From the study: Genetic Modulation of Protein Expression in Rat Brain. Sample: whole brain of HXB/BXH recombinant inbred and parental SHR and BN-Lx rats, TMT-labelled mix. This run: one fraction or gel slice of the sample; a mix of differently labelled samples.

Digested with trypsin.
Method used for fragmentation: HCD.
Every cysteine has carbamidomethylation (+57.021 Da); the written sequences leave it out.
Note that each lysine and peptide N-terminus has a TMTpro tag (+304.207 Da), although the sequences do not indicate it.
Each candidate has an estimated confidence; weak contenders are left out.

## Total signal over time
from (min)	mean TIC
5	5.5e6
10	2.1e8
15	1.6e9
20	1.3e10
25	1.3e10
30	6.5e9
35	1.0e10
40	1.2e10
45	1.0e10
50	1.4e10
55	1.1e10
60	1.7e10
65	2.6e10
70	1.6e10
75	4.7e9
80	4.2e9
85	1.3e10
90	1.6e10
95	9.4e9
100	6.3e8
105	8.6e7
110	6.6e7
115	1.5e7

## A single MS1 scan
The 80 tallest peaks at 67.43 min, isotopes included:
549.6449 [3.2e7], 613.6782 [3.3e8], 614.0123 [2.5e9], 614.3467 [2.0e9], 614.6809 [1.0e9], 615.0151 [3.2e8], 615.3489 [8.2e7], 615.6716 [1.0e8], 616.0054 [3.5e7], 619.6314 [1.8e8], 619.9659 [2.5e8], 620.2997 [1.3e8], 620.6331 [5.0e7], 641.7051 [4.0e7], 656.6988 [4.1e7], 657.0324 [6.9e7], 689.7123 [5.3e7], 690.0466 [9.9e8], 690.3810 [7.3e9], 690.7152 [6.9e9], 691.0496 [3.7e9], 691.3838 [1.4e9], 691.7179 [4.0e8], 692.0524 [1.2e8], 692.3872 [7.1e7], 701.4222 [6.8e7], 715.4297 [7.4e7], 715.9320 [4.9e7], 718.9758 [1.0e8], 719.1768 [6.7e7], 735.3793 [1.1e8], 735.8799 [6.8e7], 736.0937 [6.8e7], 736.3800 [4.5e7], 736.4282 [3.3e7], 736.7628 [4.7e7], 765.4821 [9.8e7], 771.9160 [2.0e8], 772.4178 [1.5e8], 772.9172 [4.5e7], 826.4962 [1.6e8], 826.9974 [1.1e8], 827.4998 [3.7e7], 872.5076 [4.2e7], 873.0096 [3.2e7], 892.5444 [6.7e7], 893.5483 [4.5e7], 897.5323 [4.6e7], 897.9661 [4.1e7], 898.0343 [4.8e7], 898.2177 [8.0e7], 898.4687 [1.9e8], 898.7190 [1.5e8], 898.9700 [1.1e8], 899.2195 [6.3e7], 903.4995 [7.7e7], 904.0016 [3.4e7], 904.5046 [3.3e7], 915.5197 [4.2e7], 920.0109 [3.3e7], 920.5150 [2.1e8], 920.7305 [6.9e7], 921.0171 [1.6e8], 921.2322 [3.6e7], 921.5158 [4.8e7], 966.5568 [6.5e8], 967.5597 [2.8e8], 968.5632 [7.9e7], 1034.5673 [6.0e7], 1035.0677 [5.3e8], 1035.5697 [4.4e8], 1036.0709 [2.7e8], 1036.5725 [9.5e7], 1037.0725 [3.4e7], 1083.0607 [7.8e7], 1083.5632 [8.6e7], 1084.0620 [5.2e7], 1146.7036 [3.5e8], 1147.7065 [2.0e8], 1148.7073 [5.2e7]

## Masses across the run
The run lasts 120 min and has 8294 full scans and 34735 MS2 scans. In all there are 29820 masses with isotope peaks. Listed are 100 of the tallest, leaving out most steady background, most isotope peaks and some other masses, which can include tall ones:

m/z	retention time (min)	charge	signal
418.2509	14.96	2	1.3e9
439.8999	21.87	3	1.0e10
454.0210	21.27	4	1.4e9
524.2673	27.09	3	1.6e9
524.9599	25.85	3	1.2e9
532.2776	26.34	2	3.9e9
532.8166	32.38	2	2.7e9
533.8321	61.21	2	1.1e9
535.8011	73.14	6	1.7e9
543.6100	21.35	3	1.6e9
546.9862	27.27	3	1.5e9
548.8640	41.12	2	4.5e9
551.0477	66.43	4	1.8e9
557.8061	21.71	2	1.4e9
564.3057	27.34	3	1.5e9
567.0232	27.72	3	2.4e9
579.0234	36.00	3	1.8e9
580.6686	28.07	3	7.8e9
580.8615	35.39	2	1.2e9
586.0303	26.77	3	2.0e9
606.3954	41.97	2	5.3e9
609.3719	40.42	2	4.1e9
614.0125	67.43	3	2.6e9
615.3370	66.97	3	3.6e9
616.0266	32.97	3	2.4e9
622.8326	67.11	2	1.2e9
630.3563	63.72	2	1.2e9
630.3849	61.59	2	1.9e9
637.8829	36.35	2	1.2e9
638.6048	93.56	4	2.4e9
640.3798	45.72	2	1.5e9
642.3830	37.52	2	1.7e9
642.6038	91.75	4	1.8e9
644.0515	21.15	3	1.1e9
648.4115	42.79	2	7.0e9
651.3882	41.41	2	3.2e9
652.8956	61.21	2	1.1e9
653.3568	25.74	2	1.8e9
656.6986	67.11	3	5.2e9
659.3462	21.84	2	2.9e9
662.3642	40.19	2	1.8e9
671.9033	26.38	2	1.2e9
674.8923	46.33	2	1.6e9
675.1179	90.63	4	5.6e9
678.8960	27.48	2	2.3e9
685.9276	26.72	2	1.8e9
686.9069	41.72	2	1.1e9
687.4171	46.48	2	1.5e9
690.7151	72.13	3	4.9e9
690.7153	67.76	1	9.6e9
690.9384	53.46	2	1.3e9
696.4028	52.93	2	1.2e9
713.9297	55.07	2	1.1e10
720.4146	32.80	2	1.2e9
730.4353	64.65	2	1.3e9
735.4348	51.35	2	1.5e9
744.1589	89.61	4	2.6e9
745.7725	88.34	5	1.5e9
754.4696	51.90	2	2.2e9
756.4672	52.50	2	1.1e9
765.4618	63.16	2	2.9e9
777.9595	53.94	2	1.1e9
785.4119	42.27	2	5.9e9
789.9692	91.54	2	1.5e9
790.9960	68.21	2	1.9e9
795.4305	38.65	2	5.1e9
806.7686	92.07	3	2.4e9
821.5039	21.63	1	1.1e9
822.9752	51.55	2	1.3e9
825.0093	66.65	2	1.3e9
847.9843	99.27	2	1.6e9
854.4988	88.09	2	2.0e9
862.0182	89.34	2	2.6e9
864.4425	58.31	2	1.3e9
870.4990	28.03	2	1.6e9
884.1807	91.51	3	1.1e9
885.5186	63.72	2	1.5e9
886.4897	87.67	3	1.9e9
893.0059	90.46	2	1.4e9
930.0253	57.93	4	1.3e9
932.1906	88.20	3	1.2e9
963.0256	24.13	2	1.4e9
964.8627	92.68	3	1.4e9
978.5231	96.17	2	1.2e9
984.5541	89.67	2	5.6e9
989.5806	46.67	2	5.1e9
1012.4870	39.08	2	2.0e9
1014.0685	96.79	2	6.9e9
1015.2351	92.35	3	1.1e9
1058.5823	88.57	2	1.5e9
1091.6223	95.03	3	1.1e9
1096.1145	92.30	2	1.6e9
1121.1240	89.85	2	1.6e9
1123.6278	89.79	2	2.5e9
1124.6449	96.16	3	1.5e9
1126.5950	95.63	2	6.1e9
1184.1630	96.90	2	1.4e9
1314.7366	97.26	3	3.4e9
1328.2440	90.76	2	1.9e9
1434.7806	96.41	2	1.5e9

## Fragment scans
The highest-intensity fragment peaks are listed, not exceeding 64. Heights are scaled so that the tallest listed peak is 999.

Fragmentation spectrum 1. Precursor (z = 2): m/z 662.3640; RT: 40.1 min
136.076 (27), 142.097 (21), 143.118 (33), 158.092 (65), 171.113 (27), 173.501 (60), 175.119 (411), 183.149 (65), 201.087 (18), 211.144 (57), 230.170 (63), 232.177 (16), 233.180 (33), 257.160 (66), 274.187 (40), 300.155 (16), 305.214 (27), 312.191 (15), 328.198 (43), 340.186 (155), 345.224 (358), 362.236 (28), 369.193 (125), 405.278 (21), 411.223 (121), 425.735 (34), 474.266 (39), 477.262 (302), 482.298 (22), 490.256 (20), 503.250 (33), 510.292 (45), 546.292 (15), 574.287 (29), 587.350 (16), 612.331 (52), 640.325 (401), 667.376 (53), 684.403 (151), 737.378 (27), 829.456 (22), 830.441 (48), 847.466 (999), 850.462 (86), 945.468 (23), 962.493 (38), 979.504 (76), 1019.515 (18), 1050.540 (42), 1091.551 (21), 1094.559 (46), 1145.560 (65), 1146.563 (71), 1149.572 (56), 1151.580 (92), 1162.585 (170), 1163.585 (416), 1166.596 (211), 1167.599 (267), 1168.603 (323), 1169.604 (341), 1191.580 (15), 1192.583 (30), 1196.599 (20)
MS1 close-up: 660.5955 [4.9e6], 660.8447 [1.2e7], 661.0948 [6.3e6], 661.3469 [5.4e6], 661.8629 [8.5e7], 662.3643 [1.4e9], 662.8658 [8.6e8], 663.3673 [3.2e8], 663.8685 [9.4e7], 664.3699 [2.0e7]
Best candidate: GDYPLEAVR (secure, 99%)
Fragment assignments: 175.12 is y1 +R, 274.19 is y2 +V, 345.22 is y3 +A, 474.27 is y4 +E, 587.35 is y5 +L, 684.40 is y6 +P, 847.47 is y7 +Y, 962.49 is y8 +D, 362.24 is b1 +G, 477.26 is b2 +D, 640.33 is b3 +Y, 737.38 is b4 +P, 850.46 is b5 +L, 979.50 is b6 +E, 1050.54 is b7 +A, 158.09 is y1-NH3, 257.16 is y2-NH3, 328.20 is y3-NH3, 667.38 is y6-NH3, 829.46 is y7-H2O, 830.44 is y7-NH3, 945.47 is y8-NH3, 612.33 is a3, 143.12 is int(AV-CO), 171.11 is int(AV), 183.15 is int(PL-CO), 201.09 is int(EA), 211.14 is int(PL), 300.16 is int(EAV), 340.19 is int(PLE), 411.22 is int(PLEA), 503.25 is int(YPLE), 510.29 is int(PLEAV), 136.08 is immonium Y, 305.21 is whole tag

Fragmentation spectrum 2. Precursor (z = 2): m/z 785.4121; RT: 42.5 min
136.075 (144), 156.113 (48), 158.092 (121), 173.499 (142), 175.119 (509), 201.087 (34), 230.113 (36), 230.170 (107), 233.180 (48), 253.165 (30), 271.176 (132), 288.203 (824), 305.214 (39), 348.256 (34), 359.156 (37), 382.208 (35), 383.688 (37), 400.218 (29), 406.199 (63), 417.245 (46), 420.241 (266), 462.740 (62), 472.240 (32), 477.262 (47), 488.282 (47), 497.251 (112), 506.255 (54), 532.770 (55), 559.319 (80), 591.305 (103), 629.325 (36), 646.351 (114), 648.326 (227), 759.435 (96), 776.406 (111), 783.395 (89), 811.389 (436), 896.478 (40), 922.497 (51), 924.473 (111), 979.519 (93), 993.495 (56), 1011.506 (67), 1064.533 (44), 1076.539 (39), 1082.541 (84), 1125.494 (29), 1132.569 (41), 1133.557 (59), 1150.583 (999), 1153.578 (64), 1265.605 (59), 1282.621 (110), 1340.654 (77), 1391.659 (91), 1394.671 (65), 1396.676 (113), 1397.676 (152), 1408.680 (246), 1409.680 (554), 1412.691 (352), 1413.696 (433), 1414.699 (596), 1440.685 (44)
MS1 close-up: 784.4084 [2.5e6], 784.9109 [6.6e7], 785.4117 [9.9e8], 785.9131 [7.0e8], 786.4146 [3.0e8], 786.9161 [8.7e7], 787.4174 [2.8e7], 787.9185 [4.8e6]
Best candidate: DGNGYISAAELR (secure, 99%)
Fragment assignments: 175.12 is y1 +R, 288.20 is y2 +L, 417.25 is y3 +E, 488.28 is y4 +A, 559.32 is y5 +A, 646.35 is y6 +S, 759.44 is y7 +I, 922.50 is y8 +Y, 979.52 is y9 +G, 1150.58 is y11 +GN, 420.24 is b1 +D, 477.26 is b2 +G, 591.31 is b3 +N, 648.33 is b4 +G, 811.39 is b5 +Y, 924.47 is b6 +I, 1011.51 is b7 +S, 1082.54 is b8 +A, 1153.58 is b9 +A, 1282.62 is b10 +E, 158.09 is y1-NH3, 271.18 is y2-NH3, 400.22 is y3-NH3, 629.33 is y6-NH3, 1076.54 is y10-NH3, 1132.57 is y11-H2O, 1133.56 is y11-NH3, 993.50 is b7-H2O, 1064.53 is b8-H2O, 1265.61 is b10-NH3, 783.40 is a5, 896.48 is a6, 776.41 is precursor-H2O(2+), 201.09 is int(AE), 230.11 is int(SAA), 359.16 is int(SAAE), 136.08 is immonium Y, 305.21 is whole tag

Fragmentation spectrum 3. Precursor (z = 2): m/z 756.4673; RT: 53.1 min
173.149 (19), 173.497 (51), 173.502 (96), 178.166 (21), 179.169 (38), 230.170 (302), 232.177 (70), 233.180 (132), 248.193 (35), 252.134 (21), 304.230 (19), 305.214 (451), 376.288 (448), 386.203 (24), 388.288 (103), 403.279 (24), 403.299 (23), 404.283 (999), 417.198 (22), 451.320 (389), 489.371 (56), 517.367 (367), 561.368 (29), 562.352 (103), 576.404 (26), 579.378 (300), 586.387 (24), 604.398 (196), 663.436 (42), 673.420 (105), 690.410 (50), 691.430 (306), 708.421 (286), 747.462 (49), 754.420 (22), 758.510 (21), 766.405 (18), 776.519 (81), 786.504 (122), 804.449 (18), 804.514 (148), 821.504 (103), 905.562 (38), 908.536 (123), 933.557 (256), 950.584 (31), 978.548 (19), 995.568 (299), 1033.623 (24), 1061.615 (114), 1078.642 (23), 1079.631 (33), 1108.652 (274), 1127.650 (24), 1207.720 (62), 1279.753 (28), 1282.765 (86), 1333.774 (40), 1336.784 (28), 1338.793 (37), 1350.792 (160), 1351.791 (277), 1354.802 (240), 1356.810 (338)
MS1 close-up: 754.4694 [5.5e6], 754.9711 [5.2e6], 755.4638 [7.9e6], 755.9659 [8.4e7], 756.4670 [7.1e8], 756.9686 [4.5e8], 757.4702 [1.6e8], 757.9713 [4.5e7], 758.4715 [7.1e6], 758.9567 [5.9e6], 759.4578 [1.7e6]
Best candidate: VISSIEQK (probable, 90%); VLSSIEQK (outside chance, 10%)
Fragment assignments, taking the likeliest candidate: 451.32 is y1 +K, 579.38 is y2 +Q, 708.42 is y3 +E, 821.50 is y4 +I, 908.54 is y5 +S, 995.57 is y6 +S, 1108.65 is y7 +I, 404.28 is b1 +V, 517.37 is b2 +I, 604.40 is b3 +S, 691.43 is b4 +S, 804.51 is b5 +I, 933.56 is b6 +E, 1061.62 is b7 +Q, 561.37 is y2-H2O, 562.35 is y2-NH3, 690.41 is y3-H2O, 978.55 is y6-NH3, 586.39 is b3-H2O, 673.42 is b4-H2O, 786.50 is b5-H2O, 376.29 is a1, 489.37 is a2, 576.40 is a3, 663.44 is a4, 776.52 is a5, 905.56 is a6, 1033.62 is a7, 747.46 is precursor-H2O(2+), 417.20 is int(SSIE), 305.21 is whole tag

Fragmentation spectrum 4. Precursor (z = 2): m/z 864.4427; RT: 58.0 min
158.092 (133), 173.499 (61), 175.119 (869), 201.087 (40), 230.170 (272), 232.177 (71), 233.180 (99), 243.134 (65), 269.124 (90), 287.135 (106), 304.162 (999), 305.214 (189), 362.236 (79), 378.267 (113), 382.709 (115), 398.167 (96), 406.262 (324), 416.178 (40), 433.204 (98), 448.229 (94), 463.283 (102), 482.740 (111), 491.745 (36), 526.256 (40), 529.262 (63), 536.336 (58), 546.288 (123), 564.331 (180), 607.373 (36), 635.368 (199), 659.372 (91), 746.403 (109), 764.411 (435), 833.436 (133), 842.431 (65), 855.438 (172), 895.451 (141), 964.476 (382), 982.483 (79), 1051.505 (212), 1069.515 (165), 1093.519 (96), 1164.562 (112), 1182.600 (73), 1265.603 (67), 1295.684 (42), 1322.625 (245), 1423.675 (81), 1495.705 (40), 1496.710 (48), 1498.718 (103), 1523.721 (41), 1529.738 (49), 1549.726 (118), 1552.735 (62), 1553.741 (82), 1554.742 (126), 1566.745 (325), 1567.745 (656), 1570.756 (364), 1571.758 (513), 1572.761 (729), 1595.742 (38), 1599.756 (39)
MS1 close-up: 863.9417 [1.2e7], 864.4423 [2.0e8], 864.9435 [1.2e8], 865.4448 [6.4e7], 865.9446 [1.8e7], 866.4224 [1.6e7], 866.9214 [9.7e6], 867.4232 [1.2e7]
Best candidate: TGTAEMSSILEER (secure, 99%)
Fragment assignments: 175.12 is y1 +R, 304.16 is y2 +E, 433.20 is y3 +E, 546.29 is y4 +L, 659.37 is y5 +I, 746.40 is y6 +S, 833.44 is y7 +S, 964.48 is y8 +M, 482.74 is y8(2+), 1093.52 is y9 +E, 1164.56 is y10 +A, 1265.60 is y11 +T, 1322.63 is y12 +G, 406.26 is b1 +T, 463.28 is b2 +G, 564.33 is b3 +T, 635.37 is b4 +A, 764.41 is b5 +E, 895.45 is b6 +M, 982.48 is b7 +S, 1069.52 is b8 +S, 1182.60 is b9 +I, 1295.68 is b10 +L, 158.09 is y1-NH3, 287.14 is y2-NH3, 416.18 is y3-NH3, 529.26 is y4-NH3, 1051.51 is b8-H2O, 378.27 is a1, 536.34 is a3, 607.37 is a4, 855.44 is precursor-H2O(2+), 201.09 is int(AE), 243.13 is int(LE), 305.21 is whole tag

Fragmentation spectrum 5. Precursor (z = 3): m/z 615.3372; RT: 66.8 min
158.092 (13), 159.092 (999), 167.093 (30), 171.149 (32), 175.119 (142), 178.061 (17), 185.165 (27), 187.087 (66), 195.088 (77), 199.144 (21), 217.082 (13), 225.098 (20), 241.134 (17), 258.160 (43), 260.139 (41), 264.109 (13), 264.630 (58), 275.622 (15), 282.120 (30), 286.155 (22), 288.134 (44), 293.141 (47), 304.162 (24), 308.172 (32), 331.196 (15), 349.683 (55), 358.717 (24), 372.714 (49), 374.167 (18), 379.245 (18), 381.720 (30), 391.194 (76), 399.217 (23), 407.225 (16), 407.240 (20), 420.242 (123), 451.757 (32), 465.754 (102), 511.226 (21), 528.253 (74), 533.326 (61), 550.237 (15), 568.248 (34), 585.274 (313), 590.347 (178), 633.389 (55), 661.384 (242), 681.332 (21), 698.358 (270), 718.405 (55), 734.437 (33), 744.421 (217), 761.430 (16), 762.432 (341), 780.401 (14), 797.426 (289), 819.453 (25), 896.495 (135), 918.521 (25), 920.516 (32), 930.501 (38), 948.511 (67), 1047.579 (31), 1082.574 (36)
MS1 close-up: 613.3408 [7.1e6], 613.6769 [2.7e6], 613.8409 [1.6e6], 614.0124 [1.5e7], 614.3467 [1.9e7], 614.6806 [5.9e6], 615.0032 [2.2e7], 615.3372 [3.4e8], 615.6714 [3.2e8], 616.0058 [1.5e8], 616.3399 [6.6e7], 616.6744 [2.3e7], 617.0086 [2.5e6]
Best candidate: DLGATWVVLGHSER (secure, 99%)
Fragment assignments: 175.12 is y1 +R, 304.16 is y2 +E, 391.19 is y3 +S, 528.25 is y4 +H, 264.63 is y4(2+), 585.27 is y5 +G, 293.14 is y5(2+), 698.36 is y6 +L, 349.68 is y6(2+), 797.43 is y7 +V, 399.22 is y7(2+), 896.50 is y8 +V, 1082.57 is y9 +W, 420.24 is b1 +D, 533.33 is b2 +L, 590.35 is b3 +G, 661.38 is b4 +A, 762.43 is b5 +T, 948.51 is b6 +W, 1047.58 is b7 +V, 158.09 is y1-NH3, 374.17 is y3-NH3, 511.23 is y4-NH3, 568.25 is y5-NH3, 681.33 is y6-NH3, 780.40 is y7-NH3, 744.42 is b5-H2O, 930.50 is b6-H2O, 718.41 is b11-H2O(2+), 633.39 is a4, 734.44 is a5, 920.52 is a6, 167.09 is int(GH-CO), 171.15 is int(VV-CO), 195.09 is int(GH), 199.14 is int(VV), 217.08 is int(SE), 225.10 is int(HS), 258.16 is int(WV-CO), 260.14 is int(TW-CO), 264.11 is int(GHS-H2O), 282.12 is int(GHS), 286.16 is int(WV), 288.13 is int(TW), 308.17 is int(LGH), 407.24 is int(VLGH), 159.09 is immonium W

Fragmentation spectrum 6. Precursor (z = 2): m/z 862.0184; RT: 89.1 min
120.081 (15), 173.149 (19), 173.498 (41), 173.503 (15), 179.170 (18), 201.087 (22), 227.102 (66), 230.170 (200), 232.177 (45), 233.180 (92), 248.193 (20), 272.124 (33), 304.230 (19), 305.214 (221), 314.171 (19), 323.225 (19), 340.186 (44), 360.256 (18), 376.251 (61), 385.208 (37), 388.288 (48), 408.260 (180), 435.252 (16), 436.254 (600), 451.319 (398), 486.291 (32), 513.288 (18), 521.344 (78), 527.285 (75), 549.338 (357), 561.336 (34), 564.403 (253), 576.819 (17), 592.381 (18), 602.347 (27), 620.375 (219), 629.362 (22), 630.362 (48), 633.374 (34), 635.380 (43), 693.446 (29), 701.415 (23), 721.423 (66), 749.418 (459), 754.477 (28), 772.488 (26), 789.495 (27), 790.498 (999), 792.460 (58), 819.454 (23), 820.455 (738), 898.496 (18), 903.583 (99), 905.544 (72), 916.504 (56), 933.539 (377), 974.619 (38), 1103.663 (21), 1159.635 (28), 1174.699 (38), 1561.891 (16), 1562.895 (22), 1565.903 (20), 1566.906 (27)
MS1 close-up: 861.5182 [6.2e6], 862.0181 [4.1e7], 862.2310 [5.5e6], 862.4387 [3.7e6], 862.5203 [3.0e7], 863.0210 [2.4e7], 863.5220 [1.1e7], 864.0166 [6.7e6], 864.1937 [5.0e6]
Best candidate: MIAEAIPELK (secure, 99%)
Fragment assignments: 451.32 is y1 +K, 564.40 is y2 +L, 693.45 is y3 +E, 790.50 is y4 +P, 903.58 is y5 +I, 974.62 is y6 +A, 1103.66 is y7 +E, 1174.70 is y8 +A, 436.25 is b1 +M, 549.34 is b2 +I, 620.38 is b3 +A, 749.42 is b4 +E, 820.46 is b5 +A, 933.54 is b6 +I, 1159.64 is b8 +PE, 772.49 is y4-H2O, 408.26 is a1, 521.34 is a2, 592.38 is a3, 721.42 is a4, 792.46 is a5, 905.54 is a6, 201.09 is int(AE), 227.10 is int(PE), 272.12 is int(AEA), 314.17 is int(IAE), 340.19 is int(IPE), 385.21 is int(IAEA), 305.21 is whole tag

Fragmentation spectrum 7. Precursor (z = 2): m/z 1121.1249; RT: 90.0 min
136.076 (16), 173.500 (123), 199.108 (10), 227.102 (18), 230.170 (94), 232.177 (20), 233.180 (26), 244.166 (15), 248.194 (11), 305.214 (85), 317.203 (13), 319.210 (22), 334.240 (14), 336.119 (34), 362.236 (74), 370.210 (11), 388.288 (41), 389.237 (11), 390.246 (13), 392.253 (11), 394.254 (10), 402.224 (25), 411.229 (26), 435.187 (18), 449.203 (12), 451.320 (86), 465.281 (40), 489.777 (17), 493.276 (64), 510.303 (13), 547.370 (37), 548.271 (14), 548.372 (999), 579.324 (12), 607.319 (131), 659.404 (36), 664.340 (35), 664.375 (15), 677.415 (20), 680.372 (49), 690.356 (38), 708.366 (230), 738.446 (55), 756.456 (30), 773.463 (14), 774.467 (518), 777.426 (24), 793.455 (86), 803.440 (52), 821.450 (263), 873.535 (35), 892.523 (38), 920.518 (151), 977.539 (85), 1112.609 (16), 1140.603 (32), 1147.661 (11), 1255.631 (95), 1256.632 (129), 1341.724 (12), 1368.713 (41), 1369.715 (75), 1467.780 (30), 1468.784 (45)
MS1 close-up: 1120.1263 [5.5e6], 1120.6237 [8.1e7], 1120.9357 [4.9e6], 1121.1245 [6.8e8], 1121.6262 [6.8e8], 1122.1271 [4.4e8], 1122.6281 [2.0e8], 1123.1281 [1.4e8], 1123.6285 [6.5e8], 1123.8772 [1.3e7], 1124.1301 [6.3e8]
Best candidate: GMNTLVGYDLVPEPK (secure, 99%)
Fragment assignments: 451.32 is y1 +K, 548.37 is y2 +P, 677.42 is y3 +E, 774.47 is y4 +P, 873.54 is y5 +V, 362.24 is b1 +G, 493.28 is b2 +M, 607.32 is b3 +N, 708.37 is b4 +T, 821.45 is b5 +L, 920.52 is b6 +V, 977.54 is b7 +G, 1140.60 is b8 +Y, 1255.63 is b9 +D, 1368.71 is b10 +L, 1467.78 is b11 +V, 659.40 is y3-H2O, 756.46 is y4-H2O, 690.36 is b4-H2O, 803.44 is b5-H2O, 334.24 is a1, 465.28 is a2, 579.32 is a3, 680.37 is a4, 793.46 is a5, 892.52 is a6, 1112.61 is precursor-NH3(2+), 199.11 is int(PE-CO), 227.10 is int(PE), 336.12 is int(GYD), 435.19 is int(VGYD), 449.20 is int(GYDL), 136.08 is immonium Y, 305.21 is whole tag, 1256.63 is b9 isotope, 1468.78 is b11 isotope

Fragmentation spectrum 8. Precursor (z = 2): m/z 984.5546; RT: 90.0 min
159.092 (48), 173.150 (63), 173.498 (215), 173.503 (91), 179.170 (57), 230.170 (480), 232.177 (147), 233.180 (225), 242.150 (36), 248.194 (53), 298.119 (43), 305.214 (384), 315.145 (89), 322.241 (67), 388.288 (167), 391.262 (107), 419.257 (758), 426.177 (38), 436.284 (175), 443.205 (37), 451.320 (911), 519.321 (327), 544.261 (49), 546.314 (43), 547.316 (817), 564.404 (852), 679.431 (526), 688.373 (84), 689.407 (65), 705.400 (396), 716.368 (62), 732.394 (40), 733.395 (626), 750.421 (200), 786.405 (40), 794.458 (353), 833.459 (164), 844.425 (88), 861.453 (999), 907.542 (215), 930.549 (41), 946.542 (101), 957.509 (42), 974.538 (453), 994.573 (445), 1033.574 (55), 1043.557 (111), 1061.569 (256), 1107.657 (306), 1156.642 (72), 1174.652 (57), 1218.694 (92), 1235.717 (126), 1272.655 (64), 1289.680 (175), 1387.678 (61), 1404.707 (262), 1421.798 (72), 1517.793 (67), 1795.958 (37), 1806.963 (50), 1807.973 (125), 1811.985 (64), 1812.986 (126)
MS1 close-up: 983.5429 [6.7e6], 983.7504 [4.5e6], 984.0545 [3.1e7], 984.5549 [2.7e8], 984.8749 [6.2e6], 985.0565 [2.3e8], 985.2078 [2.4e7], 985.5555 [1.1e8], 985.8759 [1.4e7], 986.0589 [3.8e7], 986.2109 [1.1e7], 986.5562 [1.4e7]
Best candidate: NQWQLSLDDLK (secure, 99%)
Fragment assignments: 451.32 is y1 +K, 564.40 is y2 +L, 679.43 is y3 +D, 794.46 is y4 +D, 907.54 is y5 +L, 994.57 is y6 +S, 1107.66 is y7 +L, 1235.72 is y8 +Q, 1421.80 is y9 +W, 419.26 is b1 +N, 547.32 is b2 +Q, 733.40 is b3 +W, 861.45 is b4 +Q, 974.54 is b5 +L, 1061.57 is b6 +S, 1174.65 is b7 +L, 1289.68 is b8 +D, 1404.71 is b9 +D, 1517.79 is b10 +L, 1218.69 is y8-NH3, 716.37 is b3-NH3, 844.43 is b4-NH3, 957.51 is b5-NH3, 1043.56 is b6-H2O, 1156.64 is b7-H2O, 1272.66 is b8-NH3, 1387.68 is b9-NH3, 391.26 is a1, 519.32 is a2, 705.40 is a3, 833.46 is a4, 946.54 is a5, 1033.57 is a6, 242.15 is int(QL), 315.15 is int(QW), 443.21 is int(QWQ), 159.09 is immonium W, 305.21 is whole tag

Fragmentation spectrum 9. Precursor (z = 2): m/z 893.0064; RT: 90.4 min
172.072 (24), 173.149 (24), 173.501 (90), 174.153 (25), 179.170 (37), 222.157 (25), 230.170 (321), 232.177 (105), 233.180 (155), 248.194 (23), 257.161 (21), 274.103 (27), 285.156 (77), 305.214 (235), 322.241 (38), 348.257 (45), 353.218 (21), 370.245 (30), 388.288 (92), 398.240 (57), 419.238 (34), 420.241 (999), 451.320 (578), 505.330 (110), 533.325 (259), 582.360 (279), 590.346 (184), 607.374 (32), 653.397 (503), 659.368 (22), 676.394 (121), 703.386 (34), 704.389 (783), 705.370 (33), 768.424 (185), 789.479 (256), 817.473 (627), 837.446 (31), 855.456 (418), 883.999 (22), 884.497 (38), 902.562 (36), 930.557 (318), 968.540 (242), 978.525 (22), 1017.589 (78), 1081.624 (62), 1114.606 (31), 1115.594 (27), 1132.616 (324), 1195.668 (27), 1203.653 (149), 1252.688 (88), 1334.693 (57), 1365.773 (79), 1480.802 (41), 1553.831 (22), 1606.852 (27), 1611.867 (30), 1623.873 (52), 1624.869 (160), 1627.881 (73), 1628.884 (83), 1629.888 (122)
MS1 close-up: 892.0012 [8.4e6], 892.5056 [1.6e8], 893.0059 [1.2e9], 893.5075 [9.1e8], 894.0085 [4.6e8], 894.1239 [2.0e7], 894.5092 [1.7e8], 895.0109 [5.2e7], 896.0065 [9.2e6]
Best candidate: DIGNIISDAMK (secure, 99%)
Fragment assignments: 451.32 is y1 +K, 582.36 is y2 +M, 653.40 is y3 +A, 768.42 is y4 +D, 855.46 is y5 +S, 968.54 is y6 +I, 1081.62 is y7 +I, 1195.67 is y8 +N, 1252.69 is y9 +G, 1365.77 is y10 +I, 420.24 is b1 +D, 533.33 is b2 +I, 590.35 is b3 +G, 704.39 is b4 +N, 817.47 is b5 +I, 930.56 is b6 +I, 1017.59 is b7 +S, 1132.62 is b8 +D, 1203.65 is b9 +A, 1334.69 is b10 +M, 837.45 is y5-H2O, 1114.61 is b8-H2O, 1115.59 is b8-NH3, 505.33 is a2, 676.39 is a4, 789.48 is a5, 902.56 is a6, 884.00 is precursor-H2O(2+), 884.50 is precursor-NH3(2+), 172.07 is int(GN), 274.10 is int(SDA), 285.16 is int(IGN), 398.24 is int(IGNI), 305.21 is whole tag

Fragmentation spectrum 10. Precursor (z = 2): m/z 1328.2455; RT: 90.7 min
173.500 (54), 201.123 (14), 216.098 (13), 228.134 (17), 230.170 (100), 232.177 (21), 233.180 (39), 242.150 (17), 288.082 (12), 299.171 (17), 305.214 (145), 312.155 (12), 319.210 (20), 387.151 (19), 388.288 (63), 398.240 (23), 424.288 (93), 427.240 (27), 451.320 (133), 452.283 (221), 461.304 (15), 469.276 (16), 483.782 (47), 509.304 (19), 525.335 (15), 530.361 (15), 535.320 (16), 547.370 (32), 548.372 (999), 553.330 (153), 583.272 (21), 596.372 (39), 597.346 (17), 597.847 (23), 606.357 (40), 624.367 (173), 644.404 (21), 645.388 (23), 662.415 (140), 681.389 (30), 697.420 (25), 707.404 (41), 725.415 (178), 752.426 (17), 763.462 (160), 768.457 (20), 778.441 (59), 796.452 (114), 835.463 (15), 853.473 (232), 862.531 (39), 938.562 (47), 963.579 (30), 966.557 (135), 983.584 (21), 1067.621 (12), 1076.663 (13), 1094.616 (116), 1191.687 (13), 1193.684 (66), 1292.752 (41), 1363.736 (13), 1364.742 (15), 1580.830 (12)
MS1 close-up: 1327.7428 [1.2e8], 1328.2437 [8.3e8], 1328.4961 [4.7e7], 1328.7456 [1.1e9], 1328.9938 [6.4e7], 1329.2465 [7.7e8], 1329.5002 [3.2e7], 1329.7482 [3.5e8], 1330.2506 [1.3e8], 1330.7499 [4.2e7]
Best candidate: FTATAGIQVVGDDLTVTNPK (secure, 99%)
Fragment assignments: 451.32 is y1 +K, 548.37 is y2 +P, 662.42 is y3 +N, 763.46 is y4 +T, 862.53 is y5 +V, 963.58 is y6 +T, 1076.66 is y7 +L, 1191.69 is y8 +D, 1363.74 is y10 +GD, 452.28 is b1 +F, 553.33 is b2 +T, 624.37 is b3 +A, 725.42 is b4 +T, 796.45 is b5 +A, 853.47 is b6 +G, 966.56 is b7 +I, 1094.62 is b8 +Q, 1193.68 is b9 +V, 1292.75 is b10 +V, 530.36 is y2-H2O, 644.40 is y3-H2O, 645.39 is y3-NH3, 535.32 is b2-H2O, 606.36 is b3-H2O, 707.40 is b4-H2O, 778.44 is b5-H2O, 835.46 is b6-H2O, 424.29 is a1, 525.34 is a2, 596.37 is a3, 697.42 is a4, 768.46 is a5, 938.56 is a7, 201.12 is int(TV), 216.10 is int(TN), 228.13 is int(QV), 242.15 is int(IQ), 288.08 is int(GDD), 299.17 is int(GIQ), 387.15 is int(VGDD), 398.24 is int(GIQV), 305.21 is whole tag, 1364.74 is y10 isotope

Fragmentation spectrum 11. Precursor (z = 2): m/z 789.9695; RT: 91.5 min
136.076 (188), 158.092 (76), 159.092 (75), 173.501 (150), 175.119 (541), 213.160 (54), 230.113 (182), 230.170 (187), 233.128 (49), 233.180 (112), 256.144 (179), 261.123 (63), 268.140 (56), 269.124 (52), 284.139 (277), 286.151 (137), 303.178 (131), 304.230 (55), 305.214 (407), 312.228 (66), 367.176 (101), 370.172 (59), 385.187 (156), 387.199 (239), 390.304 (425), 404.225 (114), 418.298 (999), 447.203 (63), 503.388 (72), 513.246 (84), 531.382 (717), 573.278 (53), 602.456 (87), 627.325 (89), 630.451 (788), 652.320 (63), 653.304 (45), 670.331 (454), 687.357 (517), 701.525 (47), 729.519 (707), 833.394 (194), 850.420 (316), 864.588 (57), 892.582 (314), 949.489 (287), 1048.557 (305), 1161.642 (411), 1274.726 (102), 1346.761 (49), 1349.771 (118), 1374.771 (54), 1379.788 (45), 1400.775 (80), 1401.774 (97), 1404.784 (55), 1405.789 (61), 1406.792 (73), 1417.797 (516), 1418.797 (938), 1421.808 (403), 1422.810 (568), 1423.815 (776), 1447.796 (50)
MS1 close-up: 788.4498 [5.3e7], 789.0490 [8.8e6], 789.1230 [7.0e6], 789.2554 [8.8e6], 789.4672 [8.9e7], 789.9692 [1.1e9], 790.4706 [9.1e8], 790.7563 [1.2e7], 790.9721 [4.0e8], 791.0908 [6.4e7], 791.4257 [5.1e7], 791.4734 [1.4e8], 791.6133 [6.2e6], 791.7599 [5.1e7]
Best candidate: LLVVYPWTQR (secure, 99%)
Fragment assignments: 175.12 is y1 +R, 303.18 is y2 +Q, 404.23 is y3 +T, 687.36 is y5 +PW, 850.42 is y6 +Y, 949.49 is y7 +V, 1048.56 is y8 +V, 1161.64 is y9 +L, 418.30 is b1 +L, 531.38 is b2 +L, 630.45 is b3 +V, 729.52 is b4 +V, 892.58 is b5 +Y, 158.09 is y1-NH3, 286.15 is y2-NH3, 387.20 is y3-NH3, 573.28 is y4-NH3, 670.33 is y5-NH3, 833.39 is y6-NH3, 390.30 is a1, 503.39 is a2, 602.46 is a3, 701.53 is a4, 864.59 is a5, 213.16 is int(LV), 230.11 is int(TQ), 233.13 is int(YP-CO), 256.14 is int(PW-CO), 261.12 is int(YP), 284.14 is int(PW), 312.23 is int(LVV), 367.18 is int(PWT-H2O), 385.19 is int(PWT), 447.20 is int(YPW), 513.25 is int(PWTQ), 136.08 is immonium Y, 159.09 is immonium W, 305.21 is whole tag

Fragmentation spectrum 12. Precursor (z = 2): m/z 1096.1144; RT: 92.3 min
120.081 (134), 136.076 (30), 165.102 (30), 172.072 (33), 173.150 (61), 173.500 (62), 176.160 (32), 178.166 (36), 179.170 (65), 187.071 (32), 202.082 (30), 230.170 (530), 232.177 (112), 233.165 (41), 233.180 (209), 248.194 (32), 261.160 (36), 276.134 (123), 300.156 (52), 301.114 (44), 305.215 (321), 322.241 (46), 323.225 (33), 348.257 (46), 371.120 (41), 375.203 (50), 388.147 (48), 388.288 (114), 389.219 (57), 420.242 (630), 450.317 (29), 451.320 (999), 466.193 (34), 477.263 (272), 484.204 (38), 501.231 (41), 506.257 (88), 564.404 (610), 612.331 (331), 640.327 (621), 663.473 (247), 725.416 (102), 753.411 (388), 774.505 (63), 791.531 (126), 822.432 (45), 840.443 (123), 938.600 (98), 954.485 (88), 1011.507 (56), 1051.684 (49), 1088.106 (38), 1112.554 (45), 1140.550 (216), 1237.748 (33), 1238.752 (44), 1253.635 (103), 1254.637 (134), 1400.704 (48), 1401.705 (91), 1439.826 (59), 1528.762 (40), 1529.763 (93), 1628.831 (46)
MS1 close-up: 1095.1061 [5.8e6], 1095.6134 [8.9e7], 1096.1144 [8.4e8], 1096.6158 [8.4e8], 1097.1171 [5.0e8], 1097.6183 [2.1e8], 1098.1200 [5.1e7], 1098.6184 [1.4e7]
Best candidate: DGYISNGELFQVLK (secure, 99%)
Fragment assignments: 451.32 is y1 +K, 564.40 is y2 +L, 663.47 is y3 +V, 791.53 is y4 +Q, 938.60 is y5 +F, 1051.68 is y6 +L, 1237.75 is y8 +GE, 420.24 is b1 +D, 477.26 is b2 +G, 640.33 is b3 +Y, 753.41 is b4 +I, 840.44 is b5 +S, 954.49 is b6 +N, 1011.51 is b7 +G, 1140.55 is b8 +E, 1253.64 is b9 +L, 1400.70 is b10 +F, 1528.76 is b11 +Q, 774.51 is y4-NH3, 822.43 is b5-H2O, 612.33 is a3, 725.42 is a4, 1112.55 is a8, 172.07 is int(NG), 187.07 is int(GE), 202.08 is int(SN), 233.17 is int(LF-CO), 261.16 is int(LF), 276.13 is int(FQ), 300.16 is int(GEL), 301.11 is int(NGE), 375.20 is int(FQV), 388.15 is int(SNGE), 389.22 is int(LFQ), 120.08 is immonium F, 136.08 is immonium Y, 305.22 is whole tag, 1238.75 is y8 isotope, 1254.64 is b9 isotope

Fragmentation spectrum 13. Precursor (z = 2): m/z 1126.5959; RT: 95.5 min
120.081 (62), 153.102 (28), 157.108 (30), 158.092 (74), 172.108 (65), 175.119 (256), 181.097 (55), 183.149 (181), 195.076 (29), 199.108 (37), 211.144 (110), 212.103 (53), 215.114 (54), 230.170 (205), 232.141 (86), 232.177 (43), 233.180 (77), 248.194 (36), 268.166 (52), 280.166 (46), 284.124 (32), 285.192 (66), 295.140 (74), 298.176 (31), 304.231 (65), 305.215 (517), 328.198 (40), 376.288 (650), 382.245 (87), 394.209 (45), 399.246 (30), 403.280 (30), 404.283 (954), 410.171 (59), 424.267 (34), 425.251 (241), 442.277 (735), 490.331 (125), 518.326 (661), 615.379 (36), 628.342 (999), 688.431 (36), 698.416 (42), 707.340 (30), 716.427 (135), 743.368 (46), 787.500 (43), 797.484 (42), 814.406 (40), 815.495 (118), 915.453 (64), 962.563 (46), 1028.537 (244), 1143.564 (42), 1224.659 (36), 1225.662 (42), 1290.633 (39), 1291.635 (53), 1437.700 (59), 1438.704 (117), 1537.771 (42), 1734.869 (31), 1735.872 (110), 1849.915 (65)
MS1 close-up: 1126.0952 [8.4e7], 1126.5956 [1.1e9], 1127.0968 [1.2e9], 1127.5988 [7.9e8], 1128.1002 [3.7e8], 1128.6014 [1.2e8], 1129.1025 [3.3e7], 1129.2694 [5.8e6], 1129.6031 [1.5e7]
Best candidate: VNPTVFFDITADGEPLGR (secure, 99%)
Fragment assignments: 175.12 is y1 +R, 232.14 is y2 +G, 442.28 is y4 +PL, 628.34 is y6 +GE, 743.37 is y7 +D, 814.41 is y8 +A, 915.45 is y9 +T, 1028.54 is y10 +I, 1143.56 is y11 +D, 1290.63 is y12 +F, 1437.70 is y13 +F, 1734.87 is y16 +PTV, 404.28 is b1 +V, 518.33 is b2 +N, 615.38 is b3 +P, 716.43 is b4 +T, 815.50 is b5 +V, 962.56 is b6 +F, 1224.66 is b8 +FD, 157.11 is y1-H2O, 158.09 is y1-NH3, 215.11 is y2-NH3, 328.20 is y3-NH3, 424.27 is y4-H2O, 425.25 is y4-NH3, 698.42 is b4-H2O, 797.48 is b5-H2O, 376.29 is a1, 490.33 is a2, 688.43 is a4, 787.50 is a5, 181.10 is int(PT-H2O), 183.15 is int(PL-CO), 199.11 is int(PT), 211.14 is int(PL), 212.10 is int(NP), 268.17 is int(PLG), 280.17 is int(PTV-H2O), 284.12 is int(GEP), 298.18 is int(PTV), 410.17 is int(FFD), 707.34 is int(PTVFFD), 120.08 is immonium F, 305.22 is whole tag, 1225.66 is b8 isotope, 1291.64 is y12 isotope

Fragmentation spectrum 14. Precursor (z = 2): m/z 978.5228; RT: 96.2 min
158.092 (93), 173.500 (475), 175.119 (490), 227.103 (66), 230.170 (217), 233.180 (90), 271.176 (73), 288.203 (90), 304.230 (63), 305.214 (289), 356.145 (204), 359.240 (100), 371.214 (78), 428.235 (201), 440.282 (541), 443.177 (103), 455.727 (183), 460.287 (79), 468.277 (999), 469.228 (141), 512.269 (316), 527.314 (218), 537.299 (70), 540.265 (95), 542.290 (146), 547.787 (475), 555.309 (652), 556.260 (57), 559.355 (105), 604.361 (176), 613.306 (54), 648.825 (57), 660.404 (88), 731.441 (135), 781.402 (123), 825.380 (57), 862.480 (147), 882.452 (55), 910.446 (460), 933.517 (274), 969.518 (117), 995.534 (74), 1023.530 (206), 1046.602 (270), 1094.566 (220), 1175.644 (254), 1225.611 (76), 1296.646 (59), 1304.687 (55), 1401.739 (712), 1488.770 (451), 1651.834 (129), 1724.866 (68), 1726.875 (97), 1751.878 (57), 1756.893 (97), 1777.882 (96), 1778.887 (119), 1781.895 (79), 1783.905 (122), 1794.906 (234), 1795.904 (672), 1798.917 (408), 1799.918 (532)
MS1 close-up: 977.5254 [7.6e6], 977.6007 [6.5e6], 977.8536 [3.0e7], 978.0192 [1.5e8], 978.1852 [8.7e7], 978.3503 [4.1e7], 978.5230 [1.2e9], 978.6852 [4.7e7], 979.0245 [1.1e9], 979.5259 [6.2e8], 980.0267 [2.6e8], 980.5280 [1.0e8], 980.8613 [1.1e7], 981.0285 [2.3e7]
Best candidate: YSPEEIAMATVTALR (secure, 99%)
Fragment assignments: 175.12 is y1 +R, 288.20 is y2 +L, 359.24 is y3 +A, 460.29 is y4 +T, 559.36 is y5 +V, 660.40 is y6 +T, 731.44 is y7 +A, 862.48 is y8 +M, 933.52 is y9 +A, 1046.60 is y10 +I, 1175.64 is y11 +E, 1304.69 is y12 +E, 1401.74 is y13 +P, 1488.77 is y14 +S, 468.28 is b1 +Y, 555.31 is b2 +S, 781.40 is b4 +PE, 910.45 is b5 +E, 1023.53 is b6 +I, 1094.57 is b7 +A, 1225.61 is b8 +M, 1296.65 is b9 +A, 158.09 is y1-NH3, 271.18 is y2-NH3, 537.30 is b2-H2O, 440.28 is a1, 527.31 is a2, 882.45 is a5, 995.53 is a6, 969.52 is precursor-H2O(2+), 227.10 is int(PE), 356.15 is int(PEE), 443.18 is int(SPEE), 469.23 is int(PEEI), 540.27 is int(PEEIA), 305.21 is whole tag

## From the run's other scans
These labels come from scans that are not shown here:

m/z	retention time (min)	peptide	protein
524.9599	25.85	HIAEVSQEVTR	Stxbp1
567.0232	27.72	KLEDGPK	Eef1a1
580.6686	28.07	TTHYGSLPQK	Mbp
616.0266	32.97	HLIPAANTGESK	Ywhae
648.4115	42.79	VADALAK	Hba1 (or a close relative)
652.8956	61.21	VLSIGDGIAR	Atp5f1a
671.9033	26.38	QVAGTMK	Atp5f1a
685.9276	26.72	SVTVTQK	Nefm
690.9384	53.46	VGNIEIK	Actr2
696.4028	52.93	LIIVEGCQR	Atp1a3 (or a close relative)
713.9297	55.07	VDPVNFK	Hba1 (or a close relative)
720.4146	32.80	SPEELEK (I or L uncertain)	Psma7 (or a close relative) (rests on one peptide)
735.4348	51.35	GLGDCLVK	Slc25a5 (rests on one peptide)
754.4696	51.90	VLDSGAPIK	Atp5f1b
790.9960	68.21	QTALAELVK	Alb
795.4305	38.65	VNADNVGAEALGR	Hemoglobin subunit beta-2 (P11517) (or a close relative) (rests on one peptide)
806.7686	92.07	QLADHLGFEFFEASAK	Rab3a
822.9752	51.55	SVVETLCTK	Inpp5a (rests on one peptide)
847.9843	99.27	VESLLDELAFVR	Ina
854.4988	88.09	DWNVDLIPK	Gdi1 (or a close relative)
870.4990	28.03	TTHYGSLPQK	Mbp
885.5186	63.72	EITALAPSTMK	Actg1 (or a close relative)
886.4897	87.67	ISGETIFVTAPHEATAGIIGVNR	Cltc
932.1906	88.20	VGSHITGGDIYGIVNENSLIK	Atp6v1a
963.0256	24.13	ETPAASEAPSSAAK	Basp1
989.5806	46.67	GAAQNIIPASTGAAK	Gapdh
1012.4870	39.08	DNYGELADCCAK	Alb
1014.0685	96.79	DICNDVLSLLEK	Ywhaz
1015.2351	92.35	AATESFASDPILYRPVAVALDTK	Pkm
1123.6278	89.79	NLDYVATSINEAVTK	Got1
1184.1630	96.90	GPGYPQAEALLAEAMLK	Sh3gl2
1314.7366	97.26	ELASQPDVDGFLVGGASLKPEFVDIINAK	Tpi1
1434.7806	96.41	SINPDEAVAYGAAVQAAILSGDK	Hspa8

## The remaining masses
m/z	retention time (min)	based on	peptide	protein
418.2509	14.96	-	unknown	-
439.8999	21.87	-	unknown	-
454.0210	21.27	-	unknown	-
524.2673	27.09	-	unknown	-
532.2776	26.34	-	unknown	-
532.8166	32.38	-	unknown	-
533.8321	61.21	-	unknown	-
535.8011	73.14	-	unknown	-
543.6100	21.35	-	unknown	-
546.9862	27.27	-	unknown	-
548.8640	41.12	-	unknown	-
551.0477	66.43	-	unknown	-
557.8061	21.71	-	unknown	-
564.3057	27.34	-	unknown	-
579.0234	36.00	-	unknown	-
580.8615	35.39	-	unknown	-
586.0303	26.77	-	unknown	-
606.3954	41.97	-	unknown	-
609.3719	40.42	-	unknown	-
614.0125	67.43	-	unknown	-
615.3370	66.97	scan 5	DLGATWVVLGHSER	Tpi1
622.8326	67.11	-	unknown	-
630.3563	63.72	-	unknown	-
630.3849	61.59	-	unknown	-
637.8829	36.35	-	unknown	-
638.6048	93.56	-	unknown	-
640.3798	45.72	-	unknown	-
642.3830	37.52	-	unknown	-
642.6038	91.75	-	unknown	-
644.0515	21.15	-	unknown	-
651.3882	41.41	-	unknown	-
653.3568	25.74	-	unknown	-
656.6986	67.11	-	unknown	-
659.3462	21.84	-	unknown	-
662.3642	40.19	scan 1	GDYPLEAVR	Pkm
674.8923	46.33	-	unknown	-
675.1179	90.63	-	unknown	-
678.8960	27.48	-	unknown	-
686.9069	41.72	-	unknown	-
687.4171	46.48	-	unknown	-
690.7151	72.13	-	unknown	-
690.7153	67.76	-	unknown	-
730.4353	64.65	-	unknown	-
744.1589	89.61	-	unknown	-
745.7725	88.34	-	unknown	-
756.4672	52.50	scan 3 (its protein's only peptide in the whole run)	VISSIEQK	Ywhag (or a close relative) (rests on one peptide)
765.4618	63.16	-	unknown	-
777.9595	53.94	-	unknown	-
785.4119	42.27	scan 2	DGNGYISAAELR	Calm1
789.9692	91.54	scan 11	LLVVYPWTQR	Hbb (or a close relative)
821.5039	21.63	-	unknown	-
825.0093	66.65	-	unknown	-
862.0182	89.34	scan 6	MIAEAIPELK	Mdh2
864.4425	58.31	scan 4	TGTAEMSSILEER	Atp5f1a
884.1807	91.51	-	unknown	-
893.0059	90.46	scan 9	DIGNIISDAMK	Hspd1
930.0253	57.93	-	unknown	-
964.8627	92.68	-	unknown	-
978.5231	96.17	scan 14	YSPEEIAMATVTALR	Aldoc
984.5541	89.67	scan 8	NQWQLSLDDLK	Cnp
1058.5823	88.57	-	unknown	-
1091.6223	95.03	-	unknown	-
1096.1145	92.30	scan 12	DGYISNGELFQVLK	Ppp3r1
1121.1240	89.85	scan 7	GMNTLVGYDLVPEPK	Cox5a
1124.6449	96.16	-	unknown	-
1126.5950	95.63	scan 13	VNPTVFFDITADGEPLGR	Ppia
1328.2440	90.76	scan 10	FTATAGIQVVGDDLTVTNPK	Eno1

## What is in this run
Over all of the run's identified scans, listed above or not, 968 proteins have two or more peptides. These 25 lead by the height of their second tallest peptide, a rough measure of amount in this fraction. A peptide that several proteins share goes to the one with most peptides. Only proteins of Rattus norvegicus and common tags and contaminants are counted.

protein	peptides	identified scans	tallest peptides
Myelin basic protein (Mbp, P02688)	5	157	1.0e10 7.8e9 3.7e7
Hemoglobin subunit alpha-1/2 (Hba1, P01946)	6	54	1.1e10 7.0e9 6.2e7
Triosephosphate isomerase (Tpi1, P48500)	4	18	3.6e9 3.4e9 9.3e7
Albumin (Alb, P02770)	9	43	2.0e9 1.9e9 4.9e8
Actin, cytoplasmic 2 (Actg1, P63259) (or a close relative)	12	76	3.2e9 1.5e9 1.4e9
Heat shock cognate 71 kDa protein (Hspa8, P63018)	12	50	3.2e9 1.5e9 4.7e8
60 kDa heat shock protein, mitochondrial (Hspd1, P63039)	5	19	2.8e9 1.4e9 9.9e8
ATP synthase F(1) complex subunit alpha, mitochondrial (Atp5f1a, P15999)	7	61	1.3e9 1.2e9 1.1e9
Pyruvate kinase PKM (Pkm, P11980)	7	18	1.8e9 1.1e9 1.0e8
Alpha-enolase (Eno1, P04764)	4	70	1.9e9 9.2e8 1.7e7
Calcineurin subunit B type 1 (Ppp3r1, P63100)	4	9	1.6e9 9.1e8 6.5e7
Alpha-internexin (Ina, P23565)	3	11	1.6e9 8.4e8 1.2e8
Hemoglobin subunit beta-1 (Hbb, P02091)	9	31	1.5e9 8.3e8 1.8e8
Dihydropyrimidinase-related protein 2 (Dpysl2, P47942)	6	57	3.1e9 7.8e8 2.5e8
Spectrin alpha chain, non-erythrocytic 1 (Sptan1, P16086)	25	76	1.2e9 6.6e8 6.4e8
Malate dehydrogenase, mitochondrial (Mdh2, P04636)	5	38	2.6e9 6.6e8 2.2e8
Endophilin-A1 (Sh3gl2, O35179)	4	17	1.4e9 6.2e8 1.4e7
Vesicle-fusing ATPase (Nsf, Q9QUL6)	8	27	7.0e8 5.7e8 3.4e8
Fructose-bisphosphate aldolase C (Aldoc, P09117)	6	19	1.2e9 5.5e8 1.6e8
Calcium/calmodulin-dependent protein kinase type II subunit alpha (Camk2a, P11275)	4	12	8.0e8 5.3e8 3.5e8
Calmodulin-1 (Calm1, P0DP29)	5	28	5.9e9 5.2e8 7.2e7
Clathrin heavy chain 1 (Cltc, P11442)	13	44	1.9e9 5.1e8 4.6e8
Ig gamma-2A chain C region (Igg-2a, P20760)	3	10	4.8e8 4.6e8 6.4e7
Microtubule-associated protein 1B (Map1b, P15205)	18	48	5.4e8 4.4e8 2.8e8
Endoplasmic reticulum chaperone BiP (Hspa5, P06761)	4	12	5.7e8 4.0e8 2.8e7